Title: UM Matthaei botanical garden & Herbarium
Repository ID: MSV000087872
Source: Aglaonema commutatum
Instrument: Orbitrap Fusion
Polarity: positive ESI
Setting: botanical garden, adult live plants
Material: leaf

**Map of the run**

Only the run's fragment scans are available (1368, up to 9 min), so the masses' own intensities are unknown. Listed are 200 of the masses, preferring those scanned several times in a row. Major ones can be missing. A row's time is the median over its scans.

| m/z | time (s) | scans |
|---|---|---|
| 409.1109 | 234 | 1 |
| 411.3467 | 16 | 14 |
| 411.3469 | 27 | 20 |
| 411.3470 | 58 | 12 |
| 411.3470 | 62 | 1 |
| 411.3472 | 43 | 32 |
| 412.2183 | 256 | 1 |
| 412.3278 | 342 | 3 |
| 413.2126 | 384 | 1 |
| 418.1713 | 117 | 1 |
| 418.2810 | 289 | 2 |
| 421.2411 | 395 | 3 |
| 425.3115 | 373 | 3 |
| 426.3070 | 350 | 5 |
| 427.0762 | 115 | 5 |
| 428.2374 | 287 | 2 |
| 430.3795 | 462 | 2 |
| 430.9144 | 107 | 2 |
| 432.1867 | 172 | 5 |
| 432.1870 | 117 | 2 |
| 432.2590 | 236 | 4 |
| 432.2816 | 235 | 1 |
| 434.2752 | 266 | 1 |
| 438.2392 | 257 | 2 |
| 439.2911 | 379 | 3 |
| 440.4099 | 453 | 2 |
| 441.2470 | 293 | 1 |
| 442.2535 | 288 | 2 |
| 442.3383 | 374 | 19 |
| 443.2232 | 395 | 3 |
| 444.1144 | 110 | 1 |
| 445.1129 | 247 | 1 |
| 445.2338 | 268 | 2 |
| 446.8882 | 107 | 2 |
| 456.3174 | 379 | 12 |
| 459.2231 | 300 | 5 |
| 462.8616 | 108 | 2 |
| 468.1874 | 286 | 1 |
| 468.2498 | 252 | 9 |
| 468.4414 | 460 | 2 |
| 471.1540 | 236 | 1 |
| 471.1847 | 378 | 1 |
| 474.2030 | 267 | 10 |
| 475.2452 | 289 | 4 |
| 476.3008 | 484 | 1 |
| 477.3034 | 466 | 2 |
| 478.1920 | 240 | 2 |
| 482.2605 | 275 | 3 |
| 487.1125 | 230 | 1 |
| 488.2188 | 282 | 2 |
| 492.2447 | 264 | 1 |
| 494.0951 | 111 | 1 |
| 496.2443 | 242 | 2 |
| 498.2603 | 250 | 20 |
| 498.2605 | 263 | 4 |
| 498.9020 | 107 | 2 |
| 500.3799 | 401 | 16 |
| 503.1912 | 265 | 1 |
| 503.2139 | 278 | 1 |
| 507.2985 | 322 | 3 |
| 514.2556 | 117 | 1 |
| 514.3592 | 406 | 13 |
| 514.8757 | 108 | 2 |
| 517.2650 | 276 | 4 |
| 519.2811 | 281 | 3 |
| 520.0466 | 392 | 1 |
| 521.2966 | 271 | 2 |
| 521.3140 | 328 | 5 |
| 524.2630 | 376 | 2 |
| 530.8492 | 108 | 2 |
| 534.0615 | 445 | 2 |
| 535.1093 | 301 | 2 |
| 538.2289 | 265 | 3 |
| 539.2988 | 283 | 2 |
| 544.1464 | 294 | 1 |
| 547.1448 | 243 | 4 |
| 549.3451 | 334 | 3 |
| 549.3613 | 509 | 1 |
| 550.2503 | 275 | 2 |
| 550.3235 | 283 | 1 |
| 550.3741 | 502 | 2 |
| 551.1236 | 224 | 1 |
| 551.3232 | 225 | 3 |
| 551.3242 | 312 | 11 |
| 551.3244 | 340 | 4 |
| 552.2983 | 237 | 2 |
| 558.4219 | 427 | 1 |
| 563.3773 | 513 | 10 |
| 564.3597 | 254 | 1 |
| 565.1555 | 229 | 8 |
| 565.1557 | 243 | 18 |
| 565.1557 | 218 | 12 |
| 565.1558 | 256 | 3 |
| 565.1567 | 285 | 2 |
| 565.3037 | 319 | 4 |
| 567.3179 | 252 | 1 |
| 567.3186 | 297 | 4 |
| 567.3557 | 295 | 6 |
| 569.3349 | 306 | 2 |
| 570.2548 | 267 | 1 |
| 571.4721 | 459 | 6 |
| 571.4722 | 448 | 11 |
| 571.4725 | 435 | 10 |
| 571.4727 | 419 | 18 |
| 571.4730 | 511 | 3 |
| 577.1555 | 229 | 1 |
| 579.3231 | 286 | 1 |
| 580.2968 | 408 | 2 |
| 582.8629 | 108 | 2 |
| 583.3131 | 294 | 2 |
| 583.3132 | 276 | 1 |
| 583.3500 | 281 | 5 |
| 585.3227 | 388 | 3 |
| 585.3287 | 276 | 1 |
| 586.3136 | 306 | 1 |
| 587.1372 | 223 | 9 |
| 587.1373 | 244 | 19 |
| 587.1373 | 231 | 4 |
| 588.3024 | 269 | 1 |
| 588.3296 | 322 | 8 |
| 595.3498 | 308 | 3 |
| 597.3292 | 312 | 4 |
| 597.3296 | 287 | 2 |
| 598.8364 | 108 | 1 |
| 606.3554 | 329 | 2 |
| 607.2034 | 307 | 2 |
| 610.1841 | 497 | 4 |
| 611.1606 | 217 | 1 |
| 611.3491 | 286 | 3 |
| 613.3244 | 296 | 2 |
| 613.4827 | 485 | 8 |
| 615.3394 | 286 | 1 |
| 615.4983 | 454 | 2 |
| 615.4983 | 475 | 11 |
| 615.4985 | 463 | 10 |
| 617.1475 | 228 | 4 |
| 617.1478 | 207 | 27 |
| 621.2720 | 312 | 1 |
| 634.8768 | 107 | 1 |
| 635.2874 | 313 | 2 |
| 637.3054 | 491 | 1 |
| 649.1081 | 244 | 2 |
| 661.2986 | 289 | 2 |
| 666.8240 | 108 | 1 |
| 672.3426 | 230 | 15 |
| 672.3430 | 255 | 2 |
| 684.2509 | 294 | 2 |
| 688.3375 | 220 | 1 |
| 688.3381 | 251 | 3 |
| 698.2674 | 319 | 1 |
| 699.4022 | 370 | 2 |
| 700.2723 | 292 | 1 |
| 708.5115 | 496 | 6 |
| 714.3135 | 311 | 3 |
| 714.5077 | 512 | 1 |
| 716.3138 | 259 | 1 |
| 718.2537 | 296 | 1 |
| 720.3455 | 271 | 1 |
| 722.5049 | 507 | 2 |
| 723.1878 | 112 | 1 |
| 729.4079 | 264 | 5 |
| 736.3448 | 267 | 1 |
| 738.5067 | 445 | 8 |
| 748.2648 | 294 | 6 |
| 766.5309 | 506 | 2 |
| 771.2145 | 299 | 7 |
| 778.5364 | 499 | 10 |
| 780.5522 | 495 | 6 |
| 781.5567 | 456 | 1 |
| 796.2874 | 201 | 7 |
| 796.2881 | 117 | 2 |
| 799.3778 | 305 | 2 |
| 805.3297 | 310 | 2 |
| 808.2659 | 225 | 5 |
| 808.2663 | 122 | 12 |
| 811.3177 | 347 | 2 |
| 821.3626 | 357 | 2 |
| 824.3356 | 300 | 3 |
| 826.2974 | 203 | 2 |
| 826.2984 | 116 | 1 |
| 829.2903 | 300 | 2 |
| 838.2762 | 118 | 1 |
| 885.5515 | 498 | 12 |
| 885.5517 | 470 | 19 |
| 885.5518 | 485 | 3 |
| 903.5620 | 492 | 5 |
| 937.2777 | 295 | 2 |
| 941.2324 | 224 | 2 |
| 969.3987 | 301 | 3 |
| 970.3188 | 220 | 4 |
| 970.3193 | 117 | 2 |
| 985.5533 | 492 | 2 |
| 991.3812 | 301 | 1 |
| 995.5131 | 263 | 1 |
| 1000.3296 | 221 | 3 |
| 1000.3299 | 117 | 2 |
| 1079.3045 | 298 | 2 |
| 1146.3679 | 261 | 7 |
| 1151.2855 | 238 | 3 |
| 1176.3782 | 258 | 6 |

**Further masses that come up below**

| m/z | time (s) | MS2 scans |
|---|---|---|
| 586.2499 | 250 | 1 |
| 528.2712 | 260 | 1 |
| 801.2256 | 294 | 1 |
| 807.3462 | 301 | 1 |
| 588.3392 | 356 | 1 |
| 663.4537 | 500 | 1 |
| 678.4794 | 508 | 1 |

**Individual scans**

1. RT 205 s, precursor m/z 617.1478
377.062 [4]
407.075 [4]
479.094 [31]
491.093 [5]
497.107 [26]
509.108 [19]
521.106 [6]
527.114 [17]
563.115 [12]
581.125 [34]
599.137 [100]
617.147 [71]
[M+Na]+ of C27H30O15, probably Vicenin 2, O=c1cc(-c2ccc(O)cc2)oc2c(C3OC(CO)C(O)C(O)C3O)c(O)c(C3OC(CO)C(O)C(O)C3O)c(O)c12. Likely class: Flavonoids.
Peak formulas, by exact mass:
377.062 C19H14NaO7+
407.075 C20H16NaO8+
479.094 C23H20NaO10+ (C4H10O5 lost)
527.114 C24H24NaO12+ (C3H6O3 lost)
599.137 C27H28NaO14+ (H2O lost)
617.147 C27H30NaO15+ (precursor)
Structure candidates for C27H30O15 [M+Na]+, most likely first:
Vicenin 2, O=c1cc(-c2ccc(O)cc2)oc2c(C3OC(CO)C(O)C(O)C3O)c(O)c(C3OC(CO)C(O)C(O)C3O)c(O)c12, p=83%
O=c1c(-c2ccc(O)cc2)coc2c(C3OC(CO)C(O)C(O)C3O)c(O)c(C3OC(CO)C(O)C(O)C3O)c(O)c12, p=4%
none of these, p=13%

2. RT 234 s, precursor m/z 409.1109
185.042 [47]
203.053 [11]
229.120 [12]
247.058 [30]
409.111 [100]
[M+Na]+ of C17H22O10; a weak lead is Sinapoylhexoside, COc1cc(C=CC(=O)OC2OC(CO)C(O)C(O)C2O)cc(OC)c1O or something close to it.
Peak formulas, by exact mass:
185.042 C6H10NaO5+
203.053 C6H12NaO6+
229.120 C13H18NaO2+ (C4H4O8 lost)
247.058 C11H12NaO5+ (C6H10O5 lost)
409.111 C17H22NaO10+ (precursor)
Structure candidates for C17H22O10 [M+Na]+, most likely first:
Sinapoylhexoside, COc1cc(C=CC(=O)OC2OC(CO)C(O)C(O)C2O)cc(OC)c1O, p=12%
Sinapic acid O-glucoside, COc1cc(C=CC(=O)O)cc(OC)c1OC1OC(CO)C(O)C(O)C1O, p=7%
none of these, p=81%

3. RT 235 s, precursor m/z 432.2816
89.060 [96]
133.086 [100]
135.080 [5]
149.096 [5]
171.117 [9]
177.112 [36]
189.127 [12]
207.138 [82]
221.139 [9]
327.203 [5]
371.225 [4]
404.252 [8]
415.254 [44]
[M+NH4]+ of C18H38O10, probably Nonaethylene glycol, OCCOCCOCCOCCOCCOCCOCCOCCOCCO. Likely class: Organooxygen compounds.
Peak formulas, by exact mass:
89.060 C4H9O2+
133.086 C6H13O3+
135.080 C9H11O+
149.096 C10H13O+
171.117 C13H15+
177.112 C8H17O4+
189.127 C13H17O+
207.138 C13H19O2+
221.139 C10H21O5+
327.203 C14H31O8+ (C4H11NO2 lost)
415.254 C18H39O10+ (NH3 lost)
Structure candidates for C18H38O10 [M+NH4]+, most likely first:
Nonaethylene glycol, OCCOCCOCCOCCOCCOCCOCCOCCOCCO, p=84%
none of these, p=16%

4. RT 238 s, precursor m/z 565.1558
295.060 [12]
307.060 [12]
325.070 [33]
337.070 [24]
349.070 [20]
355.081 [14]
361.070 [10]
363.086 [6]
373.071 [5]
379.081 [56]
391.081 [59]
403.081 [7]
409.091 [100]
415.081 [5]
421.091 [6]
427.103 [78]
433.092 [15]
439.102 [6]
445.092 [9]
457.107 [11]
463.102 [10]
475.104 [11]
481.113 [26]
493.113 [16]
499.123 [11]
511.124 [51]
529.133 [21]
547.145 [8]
C26H28O14, seen as [M+H]+. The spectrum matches Isoschaftoside, c1(C2OC(CO)C(O)C(O)C2O)c(O)c(C2OCC(O)C(O)C2O)c(O)c2c(=O)cc(-c3ccc(O)cc3)oc12 (MSI level 2). Ambiguous: Schaftoside (O=c1cc(-c2ccc(O)cc2)oc2c(C3OCC(O)C(O)C3O)c(O)c(C3OC(CO)C(O)C(O)C3O)c(O)c12) fits too. (Phenylpropanoids and polyketides / Flavonoids).
Peak formulas, by exact mass:
295.060 C17H11O5+
307.060 C18H11O5+
325.070 C18H13O6+
337.070 C19H13O6+
355.081 C19H15O7+
403.081 C23H15O7+
415.081 C24H15O7+
421.091 C23H17O8+
427.103 C22H19O9+ (C4H10O5 lost)
433.092 C24H17O8+
439.102 C23H19O9+
445.092 C25H17O8+
463.102 C25H19O9+
475.104 C26H19O9+
481.113 C25H21O10+
493.113 C26H21O10+
499.123 C25H23O11+
511.124 C26H23O11+ (3 H2O lost)
529.133 C26H25O12+ (2 H2O lost)

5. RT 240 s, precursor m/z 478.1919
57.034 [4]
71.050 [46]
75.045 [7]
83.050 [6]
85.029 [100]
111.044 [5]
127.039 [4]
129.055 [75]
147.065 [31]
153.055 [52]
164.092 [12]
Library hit: C1(O)C(CO)OC(Oc2ccccc2C(=O)OC)C(OC2OC(C)C(O)C(O)C2O)C1O; C20H28O12; [M+NH4]+. Isomers are not excluded. Class: Organic oxygen compounds / Organooxygen compounds.
Peak formulas, by exact mass:
57.034 C3H5O+
71.050 C4H7O+
75.045 C3H7O2+
83.050 C5H7O+
85.029 C4H5O2+
111.044 C6H7O2+
127.039 C6H7O3+
129.055 C6H9O3+
147.065 C6H11O4+
153.055 C8H9O3+
164.092 C6H14NO4+

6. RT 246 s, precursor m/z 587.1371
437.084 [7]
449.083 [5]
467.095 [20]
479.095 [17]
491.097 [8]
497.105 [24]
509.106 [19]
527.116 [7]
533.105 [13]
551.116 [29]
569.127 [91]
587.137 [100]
Elutes with scan 4, and the two masses fit one molecule, C26H28O14, as [M+H]+ there and [M+Na]+ here. Going by this scan only: Formula C26H28O14, ion [M+Na]+. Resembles Schaftoside (O=c1cc(-c2ccc(O)cc2)oc2c(C3OCC(O)C(O)C3O)c(O)c(C3OC(CO)C(O)C(O)C3O)c(O)c12) but not peak for peak; possibly an isomer. The spectrum does not separate it from Isoschaftoside (O=c1cc(-c2ccc(O)cc2)oc2c(C3OC(CO)C(O)C(O)C3O)c(O)c(C3OCC(O)C(O)C3O)c(O)c12). (Phenylpropanoids and polyketides > Flavonoids).
Peak formulas, by exact mass:
437.084 C21H18NaO9+ (C5H10O5 lost)
449.083 C22H18NaO9+ (C4H10O5 lost)
497.105 C23H22NaO11+ (C3H6O3 lost)
527.116 C24H24NaO12+ (C2H4O2 lost)
569.127 C26H26NaO13+ (H2O lost)
587.137 C26H28NaO14+ (precursor)

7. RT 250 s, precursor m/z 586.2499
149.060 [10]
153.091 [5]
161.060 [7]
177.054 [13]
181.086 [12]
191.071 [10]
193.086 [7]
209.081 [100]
[M+NH4]+ of C27H36O13; a weak lead is Citrusin B, COc1cc(C(O)C(CO)Oc2c(OC)cc(C=CCO)cc2OC)ccc1OC1OC(CO)C(O)C(O)C1O or something close to it.
Peak formulas, by exact mass:
149.060 C9H9O2+
153.091 C9H13O2+
161.060 C10H9O2+
177.054 C10H9O3+
181.086 C10H13O3+
191.071 C11H11O3+
193.086 C11H13O3+
209.081 C11H13O4+
Structure candidates for C27H36O13 [M+NH4]+, most likely first:
Citrusin B, COc1cc(C(O)C(CO)Oc2c(OC)cc(C=CCO)cc2OC)ccc1OC1OC(CO)C(O)C(O)C1O, p=30%
Guaiacylglycerol beta-sinapyl ether 7-O-glucoside, COc1cc(C(OC2OC(CO)C(O)C(O)C2O)C(CO)Oc2c(OC)cc(C=CCO)cc2OC)ccc1O, p=11%
COc1cc(C(O)C(CO)Oc2c(OC)cc(C=CCOC3OC(CO)C(O)C(O)C3O)cc2OC)ccc1O, p=3%
none of these, p=56%

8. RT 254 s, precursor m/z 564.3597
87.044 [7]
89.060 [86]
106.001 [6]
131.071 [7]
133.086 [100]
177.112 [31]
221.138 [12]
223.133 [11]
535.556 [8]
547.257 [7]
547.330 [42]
Formula C24H50O13, ion [M+NH4]+. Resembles dodecaethylene glycol (OCCOCCOCCOCCOCCOCCOCCOCCOCCOCCOCCOCCO) but not peak for peak; possibly an isomer. (Organooxygen compounds).
Peak formulas, by exact mass:
87.044 C4H7O2+
89.060 C4H9O2+
133.086 C6H13O3+
177.112 C8H17O4+
221.138 C10H21O5+
547.330 C24H51O13+ (NH3 lost)

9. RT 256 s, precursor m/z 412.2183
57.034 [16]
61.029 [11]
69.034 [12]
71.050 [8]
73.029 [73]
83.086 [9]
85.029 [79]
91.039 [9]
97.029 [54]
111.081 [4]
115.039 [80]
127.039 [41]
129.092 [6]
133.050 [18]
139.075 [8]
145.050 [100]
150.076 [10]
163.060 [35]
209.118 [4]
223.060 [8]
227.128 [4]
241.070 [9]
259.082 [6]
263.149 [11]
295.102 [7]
Level 2: 3-Hexenylvicianoside | C17H30O10 | [M+NH4]+ | C(=CCCOC1OC(COC2OCC(O)C(O)C2O)C(O)C(O)C1O)CC Stereochemistry is not determined. Class: Lipids and lipid-like molecules / Fatty Acyls.
Peak formulas, by exact mass:
57.034 C3H5O+
61.029 C2H5O2+
69.034 C4H5O+
71.050 C4H7O+
73.029 C3H5O2+
83.086 C6H11+
85.029 C4H5O2+
91.039 C3H7O3+
97.029 C5H5O2+
111.081 C7H11O+
115.039 C5H7O3+
127.039 C6H7O3+
129.092 C7H13O2+
133.050 C5H9O4+
139.075 C8H11O2+
145.050 C6H9O4+
150.076 C5H12NO4+
163.060 C6H11O5+
209.118 C12H17O3+
223.060 C11H11O5+
263.149 C12H23O6+ (C5H11NO4 lost)
295.102 C11H19O9+ (C6H15NO lost)

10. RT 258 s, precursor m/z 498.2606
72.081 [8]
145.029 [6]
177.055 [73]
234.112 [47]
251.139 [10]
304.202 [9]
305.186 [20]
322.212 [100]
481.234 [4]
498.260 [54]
[M+H]+, C27H35N3O6, COc1cc(C=CC(=O)NCCCCNCCCNC(=O)C=Cc2ccc(O)c(OC)c2)ccc1O, Di-feruloyl-spermidine [level 2]. Belongs to Phenols.
Peak formulas, by exact mass:
145.029 C9H5O2+
177.055 C10H9O3+ feruloyl acylium
234.112 C13H16NO3+
305.186 C17H25N2O3+ (C10H11NO3 lost)
322.212 C17H28N3O3+ (C10H8O3 lost)
498.260 C27H36N3O6+ (precursor)

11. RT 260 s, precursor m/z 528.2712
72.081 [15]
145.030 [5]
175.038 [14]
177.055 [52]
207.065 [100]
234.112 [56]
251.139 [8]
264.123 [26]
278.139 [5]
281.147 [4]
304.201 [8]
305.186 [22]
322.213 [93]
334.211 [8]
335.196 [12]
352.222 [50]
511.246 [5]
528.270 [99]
[M+H]+ of C28H37N3O7; a weak lead is COc1cc(C=CC(=O)N(CCCCN)CCCNC(=O)C=Cc2cc(OC)c(O)c(OC)c2)ccc1O or something close to it.
Peak formulas, by exact mass:
72.081 C4H10N+
175.038 C10H7O3+
177.055 C10H9O3+
207.065 C11H11O4+
234.112 C13H16NO3+
251.139 C13H19N2O3+
264.123 C14H18NO4+
278.139 C15H20NO4+
304.201 C17H26N3O2+
305.186 C17H25N2O3+
322.213 C17H28N3O3+
334.211 C18H28N3O3+ (C10H10O4 lost)
335.196 C18H27N2O4+ (C10H11NO3 lost)
352.222 C18H30N3O4+ (C10H8O3 lost)
511.246 C28H35N2O7+ (NH3 lost)
528.270 C28H38N3O7+ (precursor)
Structure candidates for C28H37N3O7 [M+H]+, most likely first:
COc1cc(C=CC(=O)N(CCCCN)CCCNC(=O)C=Cc2cc(OC)c(O)c(OC)c2)ccc1O, p=24%
COc1cc(C=CC(=O)NCCCCNCCCNC(=O)C=Cc2cc(OC)c(O)c(OC)c2)ccc1O, p=14%
COc1cc(C=CC(=O)NCCCCN(CCCN)C(=O)C=Cc2cc(OC)c(O)c(OC)c2)ccc1O, p=9%
COc1cc(C=CC(=O)NCCCNCCCCNC(=O)C=Cc2cc(OC)c(O)c(OC)c2)ccc1O, p=6%
COc1cc(C=CC(=O)NCCCN(CCCCN)C(=O)C=Cc2cc(OC)c(O)c(OC)c2)ccc1O, p=6%
none of these, p=41%

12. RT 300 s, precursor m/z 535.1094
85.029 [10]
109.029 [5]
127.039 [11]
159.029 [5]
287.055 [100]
Likely UNII-Y21Y84KXUM, O=C(O)CC(=O)OCC1OC(Oc2c(-c3ccc(O)cc3)oc3cc(O)cc(O)c3c2=O)C(O)C(O)C1O or a close isomer (C24H22O14, [M+H]+). Likely class: Flavonoids.
Peak formulas, by exact mass:
85.029 C4H5O2+
109.029 C6H5O2+
127.039 C6H7O3+
159.029 C6H7O5+
287.055 C15H11O6+

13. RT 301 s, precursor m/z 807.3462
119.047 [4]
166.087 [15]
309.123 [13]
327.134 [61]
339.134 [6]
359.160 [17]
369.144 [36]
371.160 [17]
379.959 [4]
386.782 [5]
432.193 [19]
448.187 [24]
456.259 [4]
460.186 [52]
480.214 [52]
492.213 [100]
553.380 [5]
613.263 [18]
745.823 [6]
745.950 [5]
[M+H]+ of C41H50N4O13; a weak lead is C=CC1=C(C)C(Cc2[nH]c(C3c4[nH]c(Cc5[nH]c(C=O)c(C)c5CCOC5OC(CO)C(O)C(O)C5O)c(C)c4C(=O)C3C(=O)OC)c(CCC(=O)O)c2C)NC1=O or something close to it. Likely class: Tetrapyrroles and derivatives.
Peak formulas, by exact mass:
166.087 C9H12NO2+
309.123 C18H17N2O3+
327.134 C18H19N2O4+
339.134 C19H19N2O4+
359.160 C19H23N2O5+
369.144 C20H21N2O5+
371.160 C20H23N2O5+
432.193 C25H26N3O4+
448.187 C25H26N3O5+
456.259 C23H38NO8+
460.186 C26H26N3O5+
480.214 C26H30N3O6+
492.213 C27H30N3O6+
553.380 C37H49N2O2+

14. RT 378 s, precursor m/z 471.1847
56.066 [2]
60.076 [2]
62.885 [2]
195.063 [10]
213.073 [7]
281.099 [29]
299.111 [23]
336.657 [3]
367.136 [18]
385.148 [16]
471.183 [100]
[M+Na]+ of C20H32O11, probably CC(O)CC(=O)OC(C)CC(=O)OC(C)CC(=O)OC(C)CC(=O)OC(C)CC(=O)O. Likely class: Carboxylic acids and derivatives.
Peak formulas, by exact mass:
195.063 C8H12NaO4+
213.073 C8H14NaO5+
281.099 C12H18NaO6+ (C8H14O5 lost)
299.111 C12H20NaO7+ (C8H12O4 lost)
367.136 C16H24NaO8+ (C4H8O3 lost)
471.183 C20H32NaO11+ (precursor)
Structure candidates for C20H32O11 [M+Na]+, most likely first:
CC(O)CC(=O)OC(C)CC(=O)OC(C)CC(=O)OC(C)CC(=O)OC(C)CC(=O)O, p=78%
none of these, p=22%

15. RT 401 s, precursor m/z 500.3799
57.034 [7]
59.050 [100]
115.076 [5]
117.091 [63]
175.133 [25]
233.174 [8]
[M+NH4]+ of C24H50O9, probably PPG (8), CC(O)COC(C)COC(C)COC(C)COC(C)COC(C)COC(C)COC(C)CO. Likely class: Organooxygen compounds.
Peak formulas, by exact mass:
57.034 C3H5O+
59.050 C3H7O+
115.076 C6H11O2+
117.091 C6H13O2+
175.133 C9H19O3+
233.174 C12H25O4+
Structure candidates for C24H50O9 [M+NH4]+, most likely first:
PPG (8), CC(O)COC(C)COC(C)COC(C)COC(C)COC(C)COC(C)COC(C)CO, p=72%
CC(O)COC(C)COC(C)COC(C)COCC(C)OCC(C)OCC(C)OCC(C)O, p=6%
none of these, p=22%

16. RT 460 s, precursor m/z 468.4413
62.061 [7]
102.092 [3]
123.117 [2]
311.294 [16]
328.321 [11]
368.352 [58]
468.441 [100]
Likely CCCCCCCCCCCCCCCCCC(=O)OCCN1C(C)(C)CC(O)CC1(C)C or a close isomer (C29H57NO3, [M+H]+). Likely class: Fatty Acyls.
Peak formulas, by exact mass:
62.061 C2H8NO+
102.092 C5H12NO+
123.117 C9H15+
311.294 C20H39O2+ (C9H19NO lost)
328.321 C20H42NO2+ (C9H16O lost)
368.352 C23H46NO2+ (C6H12O lost)
468.441 C29H58NO3+ (precursor)

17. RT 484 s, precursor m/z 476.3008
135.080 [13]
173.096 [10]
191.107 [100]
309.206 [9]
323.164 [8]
[M+NH4]+ of C27H38O6, probably CCCCOCCOCC(O)COc1ccc(C(C)(C)c2ccc(OCC3CO3)cc2)cc1. Likely class: Benzene and substituted derivatives.
Peak formulas, by exact mass:
135.080 C9H11O+
173.096 C12H13O+
191.107 C12H15O2+
309.206 C18H29O4+ (C9H13NO2 lost)
Structure candidates for C27H38O6 [M+NH4]+, most likely first:
CCCCOCCOCC(O)COc1ccc(C(C)(C)c2ccc(OCC3CO3)cc2)cc1, p=78%
none of these, p=22%

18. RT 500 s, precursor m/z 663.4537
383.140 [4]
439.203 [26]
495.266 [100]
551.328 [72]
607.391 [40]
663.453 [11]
[M+H]+ of Tris(2,4-di-tert-butylphenyl)phosphate (C42H63O4P); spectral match. CC(C)(C)c1ccc(OP(=O)(Oc2ccc(C(C)(C)C)cc2C(C)(C)C)Oc2ccc(C(C)(C)C)cc2C(C)(C)C)c(C(C)(C)C)c1. Compound class: Organic acids and derivatives > Organic phosphoric acids and derivatives.
Peak formulas, by exact mass:
383.140 C22H24O4P+
439.203 C26H32O4P+
495.266 C30H40O4P+ (C12H24 lost)
551.328 C34H48O4P+ (C8H16 lost)
607.391 C38H56O4P+ (C4H8 lost)
663.453 C42H64O4P+ (precursor)

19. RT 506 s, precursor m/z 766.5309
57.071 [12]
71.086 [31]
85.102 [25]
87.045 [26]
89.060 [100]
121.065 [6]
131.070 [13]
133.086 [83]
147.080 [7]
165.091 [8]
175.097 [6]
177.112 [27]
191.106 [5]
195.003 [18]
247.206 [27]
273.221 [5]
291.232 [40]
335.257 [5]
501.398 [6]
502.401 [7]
[M+NH4]+ of C39H72O13; a weak lead is CCCCCCCCCc1ccc(OCCOCCOCCOCCOCCOCCOCCOCCOCCOCCOCCOCCO)cc1 or something close to it.
Peak formulas, by exact mass:
57.071 C4H9+
71.086 C5H11+
85.102 C6H13+
87.045 C4H7O2+
89.060 C4H9O2+
121.065 C8H9O+
131.070 C6H11O3+
133.086 C6H13O3+
147.080 C10H11O+
165.091 C10H13O2+
175.097 C8H15O4+
177.112 C8H17O4+
191.106 C12H15O2+
247.206 C17H27O+
273.221 C19H29O+
291.232 C19H31O2+
335.257 C21H35O3+
Structure candidates for C39H72O13 [M+NH4]+, most likely first:
CCCCCCCCCc1ccc(OCCOCCOCCOCCOCCOCCOCCOCCOCCOCCOCCOCCO)cc1, p=33%
CCCCCCC(C)(C)c1ccc(OCCOCCOCCOCCOCCOCCOCCOCCOCCOCCOCCOCCO)cc1, p=4%
none of these, p=63%

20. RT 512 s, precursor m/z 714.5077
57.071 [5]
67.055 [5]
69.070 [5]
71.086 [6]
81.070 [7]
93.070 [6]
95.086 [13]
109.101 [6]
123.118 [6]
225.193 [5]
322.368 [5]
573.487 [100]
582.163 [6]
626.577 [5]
Fragments are those of a phosphatidylethanolamine. Mass fits PE 34:3, C39H72NO8P, as [M+H]+.
Peak formulas, by exact mass:
57.071 C4H9+
67.055 C5H7+
69.070 C5H9+
71.086 C5H11+
81.070 C6H9+
93.070 C7H9+
95.086 C7H11+
109.101 C8H13+
123.118 C9H15+
573.487 C37H65O4+ (C2H8NO4P lost)

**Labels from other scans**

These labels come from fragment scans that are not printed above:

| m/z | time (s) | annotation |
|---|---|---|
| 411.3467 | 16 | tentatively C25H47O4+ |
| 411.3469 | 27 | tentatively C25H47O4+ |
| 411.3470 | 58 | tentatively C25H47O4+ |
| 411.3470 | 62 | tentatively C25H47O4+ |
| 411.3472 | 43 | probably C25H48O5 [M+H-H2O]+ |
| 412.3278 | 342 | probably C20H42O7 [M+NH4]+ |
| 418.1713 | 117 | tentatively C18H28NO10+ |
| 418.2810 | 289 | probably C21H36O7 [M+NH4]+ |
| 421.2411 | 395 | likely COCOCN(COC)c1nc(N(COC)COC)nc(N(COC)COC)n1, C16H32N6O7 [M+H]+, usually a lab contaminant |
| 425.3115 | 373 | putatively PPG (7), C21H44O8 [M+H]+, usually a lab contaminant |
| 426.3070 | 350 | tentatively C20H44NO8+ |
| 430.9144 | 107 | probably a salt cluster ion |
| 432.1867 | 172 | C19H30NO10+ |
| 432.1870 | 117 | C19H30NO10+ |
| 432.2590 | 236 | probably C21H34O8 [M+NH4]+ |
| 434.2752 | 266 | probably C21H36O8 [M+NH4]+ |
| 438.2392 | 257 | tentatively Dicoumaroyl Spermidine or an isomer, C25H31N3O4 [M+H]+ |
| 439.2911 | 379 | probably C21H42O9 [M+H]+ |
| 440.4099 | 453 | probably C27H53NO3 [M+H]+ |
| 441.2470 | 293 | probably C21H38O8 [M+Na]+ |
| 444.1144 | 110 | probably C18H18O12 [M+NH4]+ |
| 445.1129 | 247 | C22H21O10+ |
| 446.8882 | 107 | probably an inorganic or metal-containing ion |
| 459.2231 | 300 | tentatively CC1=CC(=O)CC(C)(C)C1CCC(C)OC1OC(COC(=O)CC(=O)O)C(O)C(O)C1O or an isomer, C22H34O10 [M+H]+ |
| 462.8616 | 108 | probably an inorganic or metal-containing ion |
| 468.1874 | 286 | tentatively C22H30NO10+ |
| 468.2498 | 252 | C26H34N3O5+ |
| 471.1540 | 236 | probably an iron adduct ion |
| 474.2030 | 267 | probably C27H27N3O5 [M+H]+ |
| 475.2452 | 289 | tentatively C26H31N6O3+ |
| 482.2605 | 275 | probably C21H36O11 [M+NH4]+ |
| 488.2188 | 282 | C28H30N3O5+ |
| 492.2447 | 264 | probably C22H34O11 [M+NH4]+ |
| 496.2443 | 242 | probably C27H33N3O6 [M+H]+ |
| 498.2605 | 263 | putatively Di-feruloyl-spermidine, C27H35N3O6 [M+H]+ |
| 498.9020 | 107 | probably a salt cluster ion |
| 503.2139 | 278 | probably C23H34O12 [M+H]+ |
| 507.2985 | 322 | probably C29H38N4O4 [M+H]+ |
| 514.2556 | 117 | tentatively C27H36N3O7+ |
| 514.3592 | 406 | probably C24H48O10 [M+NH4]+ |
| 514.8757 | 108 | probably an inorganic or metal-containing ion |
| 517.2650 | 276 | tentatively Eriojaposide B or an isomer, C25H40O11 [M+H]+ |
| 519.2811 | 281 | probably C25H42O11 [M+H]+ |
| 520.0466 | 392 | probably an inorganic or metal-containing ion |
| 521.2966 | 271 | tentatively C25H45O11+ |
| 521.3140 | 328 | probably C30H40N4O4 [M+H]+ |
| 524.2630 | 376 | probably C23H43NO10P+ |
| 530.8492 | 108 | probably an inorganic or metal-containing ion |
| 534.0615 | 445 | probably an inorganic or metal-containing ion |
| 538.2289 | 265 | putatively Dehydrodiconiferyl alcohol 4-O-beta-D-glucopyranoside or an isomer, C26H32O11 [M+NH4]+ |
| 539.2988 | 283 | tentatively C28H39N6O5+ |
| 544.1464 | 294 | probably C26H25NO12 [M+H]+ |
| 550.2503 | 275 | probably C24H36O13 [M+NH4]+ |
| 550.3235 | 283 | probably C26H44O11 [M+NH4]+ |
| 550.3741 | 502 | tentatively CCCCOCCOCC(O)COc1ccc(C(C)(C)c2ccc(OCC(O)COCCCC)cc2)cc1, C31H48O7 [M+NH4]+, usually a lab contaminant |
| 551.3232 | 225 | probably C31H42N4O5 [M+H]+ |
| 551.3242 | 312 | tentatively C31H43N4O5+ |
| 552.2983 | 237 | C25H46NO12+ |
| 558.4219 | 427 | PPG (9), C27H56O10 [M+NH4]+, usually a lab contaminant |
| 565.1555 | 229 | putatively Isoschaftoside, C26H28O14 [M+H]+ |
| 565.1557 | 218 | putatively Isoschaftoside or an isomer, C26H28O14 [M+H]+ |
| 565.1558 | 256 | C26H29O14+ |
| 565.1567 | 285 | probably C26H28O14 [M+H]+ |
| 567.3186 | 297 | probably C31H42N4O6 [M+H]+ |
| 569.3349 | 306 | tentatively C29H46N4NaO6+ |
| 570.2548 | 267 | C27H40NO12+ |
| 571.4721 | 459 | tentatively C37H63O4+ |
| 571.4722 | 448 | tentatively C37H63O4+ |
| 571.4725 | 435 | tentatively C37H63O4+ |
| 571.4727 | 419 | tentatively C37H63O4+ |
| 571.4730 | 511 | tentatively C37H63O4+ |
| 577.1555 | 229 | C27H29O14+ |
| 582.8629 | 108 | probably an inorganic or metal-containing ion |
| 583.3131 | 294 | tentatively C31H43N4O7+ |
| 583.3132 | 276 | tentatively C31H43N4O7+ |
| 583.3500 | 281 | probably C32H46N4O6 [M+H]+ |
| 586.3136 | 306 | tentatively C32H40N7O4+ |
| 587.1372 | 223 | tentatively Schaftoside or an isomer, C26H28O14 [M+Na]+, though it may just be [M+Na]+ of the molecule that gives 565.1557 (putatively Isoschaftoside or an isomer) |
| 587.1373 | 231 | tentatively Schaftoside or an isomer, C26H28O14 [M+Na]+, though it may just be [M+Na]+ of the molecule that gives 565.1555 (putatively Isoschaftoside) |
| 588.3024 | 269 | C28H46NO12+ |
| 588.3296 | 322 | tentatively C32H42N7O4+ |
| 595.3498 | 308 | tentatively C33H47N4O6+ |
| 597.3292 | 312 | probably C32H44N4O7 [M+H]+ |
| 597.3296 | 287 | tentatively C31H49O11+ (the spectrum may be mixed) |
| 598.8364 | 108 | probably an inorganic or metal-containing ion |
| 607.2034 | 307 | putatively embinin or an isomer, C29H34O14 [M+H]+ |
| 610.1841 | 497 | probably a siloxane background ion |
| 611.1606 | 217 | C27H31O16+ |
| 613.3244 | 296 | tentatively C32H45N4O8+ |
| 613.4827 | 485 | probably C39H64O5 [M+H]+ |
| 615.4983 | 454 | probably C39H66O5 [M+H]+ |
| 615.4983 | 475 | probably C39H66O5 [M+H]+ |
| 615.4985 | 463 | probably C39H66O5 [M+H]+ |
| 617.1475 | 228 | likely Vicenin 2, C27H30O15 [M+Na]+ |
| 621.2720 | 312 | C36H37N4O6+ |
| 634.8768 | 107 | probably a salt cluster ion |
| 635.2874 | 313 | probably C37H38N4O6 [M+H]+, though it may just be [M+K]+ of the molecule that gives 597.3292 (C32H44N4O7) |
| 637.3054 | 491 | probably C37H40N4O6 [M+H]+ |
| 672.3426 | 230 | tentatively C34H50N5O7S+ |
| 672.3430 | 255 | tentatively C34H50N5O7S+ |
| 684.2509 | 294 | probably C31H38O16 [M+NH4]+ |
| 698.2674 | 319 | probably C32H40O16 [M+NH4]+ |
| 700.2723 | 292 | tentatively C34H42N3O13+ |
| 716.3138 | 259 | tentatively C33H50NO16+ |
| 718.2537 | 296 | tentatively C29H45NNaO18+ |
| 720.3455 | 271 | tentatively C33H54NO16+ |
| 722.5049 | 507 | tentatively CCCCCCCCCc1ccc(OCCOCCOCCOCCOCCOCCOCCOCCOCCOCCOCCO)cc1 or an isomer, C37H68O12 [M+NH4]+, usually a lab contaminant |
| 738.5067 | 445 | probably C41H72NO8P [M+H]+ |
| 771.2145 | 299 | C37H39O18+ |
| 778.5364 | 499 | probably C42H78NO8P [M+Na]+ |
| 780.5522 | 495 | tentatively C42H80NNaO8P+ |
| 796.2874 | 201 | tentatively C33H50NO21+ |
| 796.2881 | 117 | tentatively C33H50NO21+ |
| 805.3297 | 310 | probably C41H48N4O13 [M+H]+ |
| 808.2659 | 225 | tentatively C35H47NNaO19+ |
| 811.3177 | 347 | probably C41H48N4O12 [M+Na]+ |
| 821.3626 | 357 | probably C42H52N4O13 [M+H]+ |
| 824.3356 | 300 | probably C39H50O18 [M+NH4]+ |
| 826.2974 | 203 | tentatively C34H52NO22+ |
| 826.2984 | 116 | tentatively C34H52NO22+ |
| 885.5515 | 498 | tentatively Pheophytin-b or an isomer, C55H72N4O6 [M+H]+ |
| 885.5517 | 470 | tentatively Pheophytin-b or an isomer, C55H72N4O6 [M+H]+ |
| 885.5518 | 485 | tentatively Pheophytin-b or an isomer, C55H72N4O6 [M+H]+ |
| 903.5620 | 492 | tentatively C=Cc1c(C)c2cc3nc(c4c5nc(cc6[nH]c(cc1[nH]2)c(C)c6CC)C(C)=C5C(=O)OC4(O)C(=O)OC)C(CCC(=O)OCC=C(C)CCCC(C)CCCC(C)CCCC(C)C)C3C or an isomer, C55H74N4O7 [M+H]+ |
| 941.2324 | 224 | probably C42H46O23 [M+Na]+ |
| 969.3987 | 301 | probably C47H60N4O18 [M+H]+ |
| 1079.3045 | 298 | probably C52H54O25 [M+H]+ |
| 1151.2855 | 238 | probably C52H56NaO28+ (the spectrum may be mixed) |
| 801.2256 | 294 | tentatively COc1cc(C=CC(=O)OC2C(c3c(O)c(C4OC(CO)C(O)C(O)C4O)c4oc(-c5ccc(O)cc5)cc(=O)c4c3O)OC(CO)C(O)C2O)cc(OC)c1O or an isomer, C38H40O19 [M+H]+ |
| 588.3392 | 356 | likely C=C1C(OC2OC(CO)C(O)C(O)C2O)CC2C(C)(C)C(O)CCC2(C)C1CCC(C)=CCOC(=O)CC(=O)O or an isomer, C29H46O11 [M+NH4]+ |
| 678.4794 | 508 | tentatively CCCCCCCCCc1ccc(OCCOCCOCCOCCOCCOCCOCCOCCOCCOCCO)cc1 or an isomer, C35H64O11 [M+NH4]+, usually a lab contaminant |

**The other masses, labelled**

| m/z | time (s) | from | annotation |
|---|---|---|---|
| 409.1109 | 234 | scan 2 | tentatively Sinapoylhexoside or an isomer, C17H22O10 [M+Na]+ |
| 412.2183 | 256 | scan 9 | putatively 3-Hexenylvicianoside or an isomer, C17H30O10 [M+NH4]+ |
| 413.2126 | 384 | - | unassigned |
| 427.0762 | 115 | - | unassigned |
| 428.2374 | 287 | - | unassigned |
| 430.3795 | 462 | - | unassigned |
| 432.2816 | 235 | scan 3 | likely Nonaethylene glycol, C18H38O10 [M+NH4]+, usually a lab contaminant |
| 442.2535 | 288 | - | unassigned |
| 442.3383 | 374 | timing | probably [M+NH4]+ of the molecule that gives 425.3115 (putatively PPG (7)), usually a lab contaminant |
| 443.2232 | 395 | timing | probably [M+Na]+ of the molecule that gives 421.2411 (likely COCOCN(COC)c1nc(N(COC)COC)nc(N(COC)COC)n1), usually a lab contaminant |
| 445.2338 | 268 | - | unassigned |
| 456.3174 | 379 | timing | probably [M+NH4]+ of the molecule that gives 439.2911 (C21H42O9) |
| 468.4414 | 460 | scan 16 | likely CCCCCCCCCCCCCCCCCC(=O)OCCN1C(C)(C)CC(O)CC1(C)C or an isomer, C29H57NO3 [M+H]+, usually a lab contaminant |
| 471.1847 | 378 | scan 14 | likely CC(O)CC(=O)OC(C)CC(=O)OC(C)CC(=O)OC(C)CC(=O)OC(C)CC(=O)O, C20H32O11 [M+Na]+ |
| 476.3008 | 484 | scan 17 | likely CCCCOCCOCC(O)COc1ccc(C(C)(C)c2ccc(OCC3CO3)cc2)cc1, C27H38O6 [M+NH4]+, usually a lab contaminant |
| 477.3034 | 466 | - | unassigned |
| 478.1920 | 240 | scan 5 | putatively COC(=O)c1ccccc1OC1OC(CO)C(O)C(O)C1OC1OC(C)C(O)C(O)C1O or an isomer, C20H28O12 [M+NH4]+ |
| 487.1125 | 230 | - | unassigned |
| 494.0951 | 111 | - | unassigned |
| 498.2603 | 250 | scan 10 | putatively Di-feruloyl-spermidine, C27H35N3O6 [M+H]+ |
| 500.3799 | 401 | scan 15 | likely PPG (8), C24H50O9 [M+NH4]+, usually a lab contaminant |
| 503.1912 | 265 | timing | probably [M+H-H2O]+ of the molecule that gives 538.2289 (C26H32O11) |
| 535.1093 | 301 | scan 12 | likely UNII-Y21Y84KXUM or an isomer, C24H22O14 [M+H]+ |
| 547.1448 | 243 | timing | probably [M+H-H2O]+ of the molecule that gives 565.1557 (putatively Isoschaftoside or an isomer) |
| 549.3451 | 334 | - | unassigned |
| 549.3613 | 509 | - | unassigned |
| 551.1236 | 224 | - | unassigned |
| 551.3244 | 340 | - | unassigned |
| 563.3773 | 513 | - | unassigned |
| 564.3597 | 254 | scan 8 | tentatively dodecaethylene glycol or an isomer, C24H50O13 [M+NH4]+, usually a lab contaminant |
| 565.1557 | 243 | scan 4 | putatively Isoschaftoside or an isomer, C26H28O14 [M+H]+ |
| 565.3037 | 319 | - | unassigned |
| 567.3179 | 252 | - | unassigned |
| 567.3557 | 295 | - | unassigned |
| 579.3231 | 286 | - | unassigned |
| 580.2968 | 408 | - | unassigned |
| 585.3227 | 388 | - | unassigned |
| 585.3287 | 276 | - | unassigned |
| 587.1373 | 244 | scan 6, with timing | tentatively Schaftoside or an isomer, C26H28O14 [M+Na]+, though it may just be [M+Na]+ of the molecule that gives 565.1557 (putatively Isoschaftoside or an isomer) |
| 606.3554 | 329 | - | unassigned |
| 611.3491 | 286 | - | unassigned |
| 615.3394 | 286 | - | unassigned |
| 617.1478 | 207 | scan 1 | likely Vicenin 2, C27H30O15 [M+Na]+ |
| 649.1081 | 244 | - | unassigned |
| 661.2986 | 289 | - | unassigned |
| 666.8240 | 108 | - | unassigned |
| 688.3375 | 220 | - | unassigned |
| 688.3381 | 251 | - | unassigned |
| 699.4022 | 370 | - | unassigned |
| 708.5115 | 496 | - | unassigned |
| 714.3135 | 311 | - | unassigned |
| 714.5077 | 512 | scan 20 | PE 34:3, C39H72NO8P [M+H]+ |
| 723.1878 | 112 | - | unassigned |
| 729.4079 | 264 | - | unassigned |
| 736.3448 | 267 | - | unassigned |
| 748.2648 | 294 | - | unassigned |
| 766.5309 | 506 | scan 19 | tentatively CCCCCCCCCc1ccc(OCCOCCOCCOCCOCCOCCOCCOCCOCCOCCOCCOCCO)cc1 or an isomer, C39H72O13 [M+NH4]+, usually a lab contaminant |
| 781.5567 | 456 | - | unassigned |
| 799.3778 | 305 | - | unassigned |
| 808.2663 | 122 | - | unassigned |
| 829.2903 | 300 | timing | probably [M+Na]+ of the molecule that gives 824.3356 (C39H50O18) |
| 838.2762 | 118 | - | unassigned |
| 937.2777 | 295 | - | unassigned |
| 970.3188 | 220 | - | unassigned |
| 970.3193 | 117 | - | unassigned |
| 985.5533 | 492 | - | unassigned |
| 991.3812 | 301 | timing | probably [M+Na]+ of the molecule that gives 969.3987 (C47H60N4O18) |
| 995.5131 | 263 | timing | probably [2M+H]+ of the molecule that gives 498.2605 (putatively Di-feruloyl-spermidine) |
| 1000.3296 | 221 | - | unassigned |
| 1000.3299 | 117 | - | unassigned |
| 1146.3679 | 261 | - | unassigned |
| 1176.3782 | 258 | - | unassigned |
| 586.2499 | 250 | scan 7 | tentatively Citrusin B or an isomer, C27H36O13 [M+NH4]+ |
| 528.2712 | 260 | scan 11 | tentatively COc1cc(C=CC(=O)N(CCCCN)CCCNC(=O)C=Cc2cc(OC)c(O)c(OC)c2)ccc1O or an isomer, C28H37N3O7 [M+H]+ |
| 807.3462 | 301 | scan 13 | tentatively C=CC1=C(C)C(Cc2[nH]c(C3c4[nH]c(Cc5[nH]c(C=O)c(C)c5CCOC5OC(CO)C(O)C(O)C5O)c(C)c4C(=O)C3C(=O)OC)c(CCC(=O)O)c2C)NC1=O or an isomer, C41H50N4O13 [M+H]+ |
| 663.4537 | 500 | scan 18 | putatively Tris(2,4-di-tert-butylphenyl)phosphate, C42H63O4P [M+H]+, usually a lab contaminant |

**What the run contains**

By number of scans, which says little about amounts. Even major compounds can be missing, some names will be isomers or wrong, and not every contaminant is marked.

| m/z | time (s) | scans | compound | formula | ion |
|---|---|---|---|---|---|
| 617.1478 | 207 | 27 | likely Vicenin 2 | C27H30O15 | [M+Na]+ |
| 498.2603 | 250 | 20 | putatively Di-feruloyl-spermidine | C27H35N3O6 | [M+H]+ |
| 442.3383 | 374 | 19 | putatively PPG (7), usually a lab contaminant | C21H44O8 | probably [M+NH4]+ |
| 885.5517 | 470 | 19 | tentatively Pheophytin-b or an isomer | C55H72N4O6 | [M+H]+ |
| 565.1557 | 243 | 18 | putatively Isoschaftoside or an isomer | C26H28O14 | [M+H]+ |
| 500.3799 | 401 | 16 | likely PPG (8), usually a lab contaminant | C24H50O9 | [M+NH4]+ |
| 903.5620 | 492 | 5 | tentatively C=Cc1c(C)c2cc3nc(c4c5nc(cc6[nH]c(cc1[nH]2)c(C)c6CC)C(C)=C5C(=O)OC4(O)C(=O)OC)C(CCC(=O)OCC=C(C)CCCC(C)CCCC(C)CCCC(C)C)C3C or an isomer | C55H74N4O7 | [M+H]+ |
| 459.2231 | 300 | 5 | tentatively CC1=CC(=O)CC(C)(C)C1CCC(C)OC1OC(COC(=O)CC(=O)O)C(O)C(O)C1O or an isomer | C22H34O10 | [M+H]+ |
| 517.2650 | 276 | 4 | tentatively Eriojaposide B or an isomer | C25H40O11 | [M+H]+ |
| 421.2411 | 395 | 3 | likely COCOCN(COC)c1nc(N(COC)COC)nc(N(COC)COC)n1, usually a lab contaminant | C16H32N6O7 | [M+H]+ |
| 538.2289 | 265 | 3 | putatively Dehydrodiconiferyl alcohol 4-O-beta-D-glucopyranoside or an isomer | C26H32O11 | [M+NH4]+ |
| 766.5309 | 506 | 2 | tentatively CCCCCCCCCc1ccc(OCCOCCOCCOCCOCCOCCOCCOCCOCCOCCOCCOCCO)cc1 or an isomer, usually a lab contaminant | C39H72O13 | [M+NH4]+ |
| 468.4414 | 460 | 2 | likely CCCCCCCCCCCCCCCCCC(=O)OCCN1C(C)(C)CC(O)CC1(C)C or an isomer, usually a lab contaminant | C29H57NO3 | [M+H]+ |
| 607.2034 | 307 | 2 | putatively embinin or an isomer | C29H34O14 | [M+H]+ |
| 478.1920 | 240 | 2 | putatively COC(=O)c1ccccc1OC1OC(CO)C(O)C(O)C1OC1OC(C)C(O)C(O)C1O or an isomer | C20H28O12 | [M+NH4]+ |
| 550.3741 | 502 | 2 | tentatively CCCCOCCOCC(O)COc1ccc(C(C)(C)c2ccc(OCC(O)COCCCC)cc2)cc1, usually a lab contaminant | C31H48O7 | [M+NH4]+ |
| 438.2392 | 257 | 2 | tentatively Dicoumaroyl Spermidine or an isomer | C25H31N3O4 | [M+H]+ |
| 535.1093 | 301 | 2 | likely UNII-Y21Y84KXUM or an isomer | C24H22O14 | [M+H]+ |
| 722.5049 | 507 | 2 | tentatively CCCCCCCCCc1ccc(OCCOCCOCCOCCOCCOCCOCCOCCOCCOCCOCCO)cc1 or an isomer, usually a lab contaminant | C37H68O12 | [M+NH4]+ |
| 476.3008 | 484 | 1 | likely CCCCOCCOCC(O)COc1ccc(C(C)(C)c2ccc(OCC3CO3)cc2)cc1, usually a lab contaminant | C27H38O6 | [M+NH4]+ |
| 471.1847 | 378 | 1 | likely CC(O)CC(=O)OC(C)CC(=O)OC(C)CC(=O)OC(C)CC(=O)OC(C)CC(=O)O | C20H32O11 | [M+Na]+ |
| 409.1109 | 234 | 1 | tentatively Sinapoylhexoside or an isomer | C17H22O10 | [M+Na]+ |
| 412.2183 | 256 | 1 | putatively 3-Hexenylvicianoside or an isomer | C17H30O10 | [M+NH4]+ |
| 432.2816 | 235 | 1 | likely Nonaethylene glycol, usually a lab contaminant | C18H38O10 | [M+NH4]+ |
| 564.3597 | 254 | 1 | tentatively dodecaethylene glycol or an isomer, usually a lab contaminant | C24H50O13 | [M+NH4]+ |
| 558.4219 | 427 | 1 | PPG (9), usually a lab contaminant | C27H56O10 | [M+NH4]+ |
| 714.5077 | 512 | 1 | PE 34:3 | C39H72NO8P | [M+H]+ |
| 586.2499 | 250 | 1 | tentatively Citrusin B or an isomer | C27H36O13 | [M+NH4]+ |
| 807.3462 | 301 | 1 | tentatively C=CC1=C(C)C(Cc2[nH]c(C3c4[nH]c(Cc5[nH]c(C=O)c(C)c5CCOC5OC(CO)C(O)C(O)C5O)c(C)c4C(=O)C3C(=O)OC)c(CCC(=O)O)c2C)NC1=O or an isomer | C41H50N4O13 | [M+H]+ |
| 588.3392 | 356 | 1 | likely C=C1C(OC2OC(CO)C(O)C(O)C2O)CC2C(C)(C)C(O)CCC2(C)C1CCC(C)=CCOC(=O)CC(=O)O or an isomer | C29H46O11 | [M+NH4]+ |
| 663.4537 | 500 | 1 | putatively Tris(2,4-di-tert-butylphenyl)phosphate, usually a lab contaminant | C42H63O4P | [M+H]+ |
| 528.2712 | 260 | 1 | tentatively COc1cc(C=CC(=O)N(CCCCN)CCCNC(=O)C=Cc2cc(OC)c(O)c(OC)c2)ccc1O or an isomer | C28H37N3O7 | [M+H]+ |
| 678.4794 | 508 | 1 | tentatively CCCCCCCCCc1ccc(OCCOCCOCCOCCOCCOCCOCCOCCOCCOCCO)cc1 or an isomer, usually a lab contaminant | C35H64O11 | [M+NH4]+ |
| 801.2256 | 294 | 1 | tentatively COc1cc(C=CC(=O)OC2C(c3c(O)c(C4OC(CO)C(O)C(O)C4O)c4oc(-c5ccc(O)cc5)cc(=O)c4c3O)OC(CO)C(O)C2O)cc(OC)c1O or an isomer | C38H40O19 | [M+H]+ |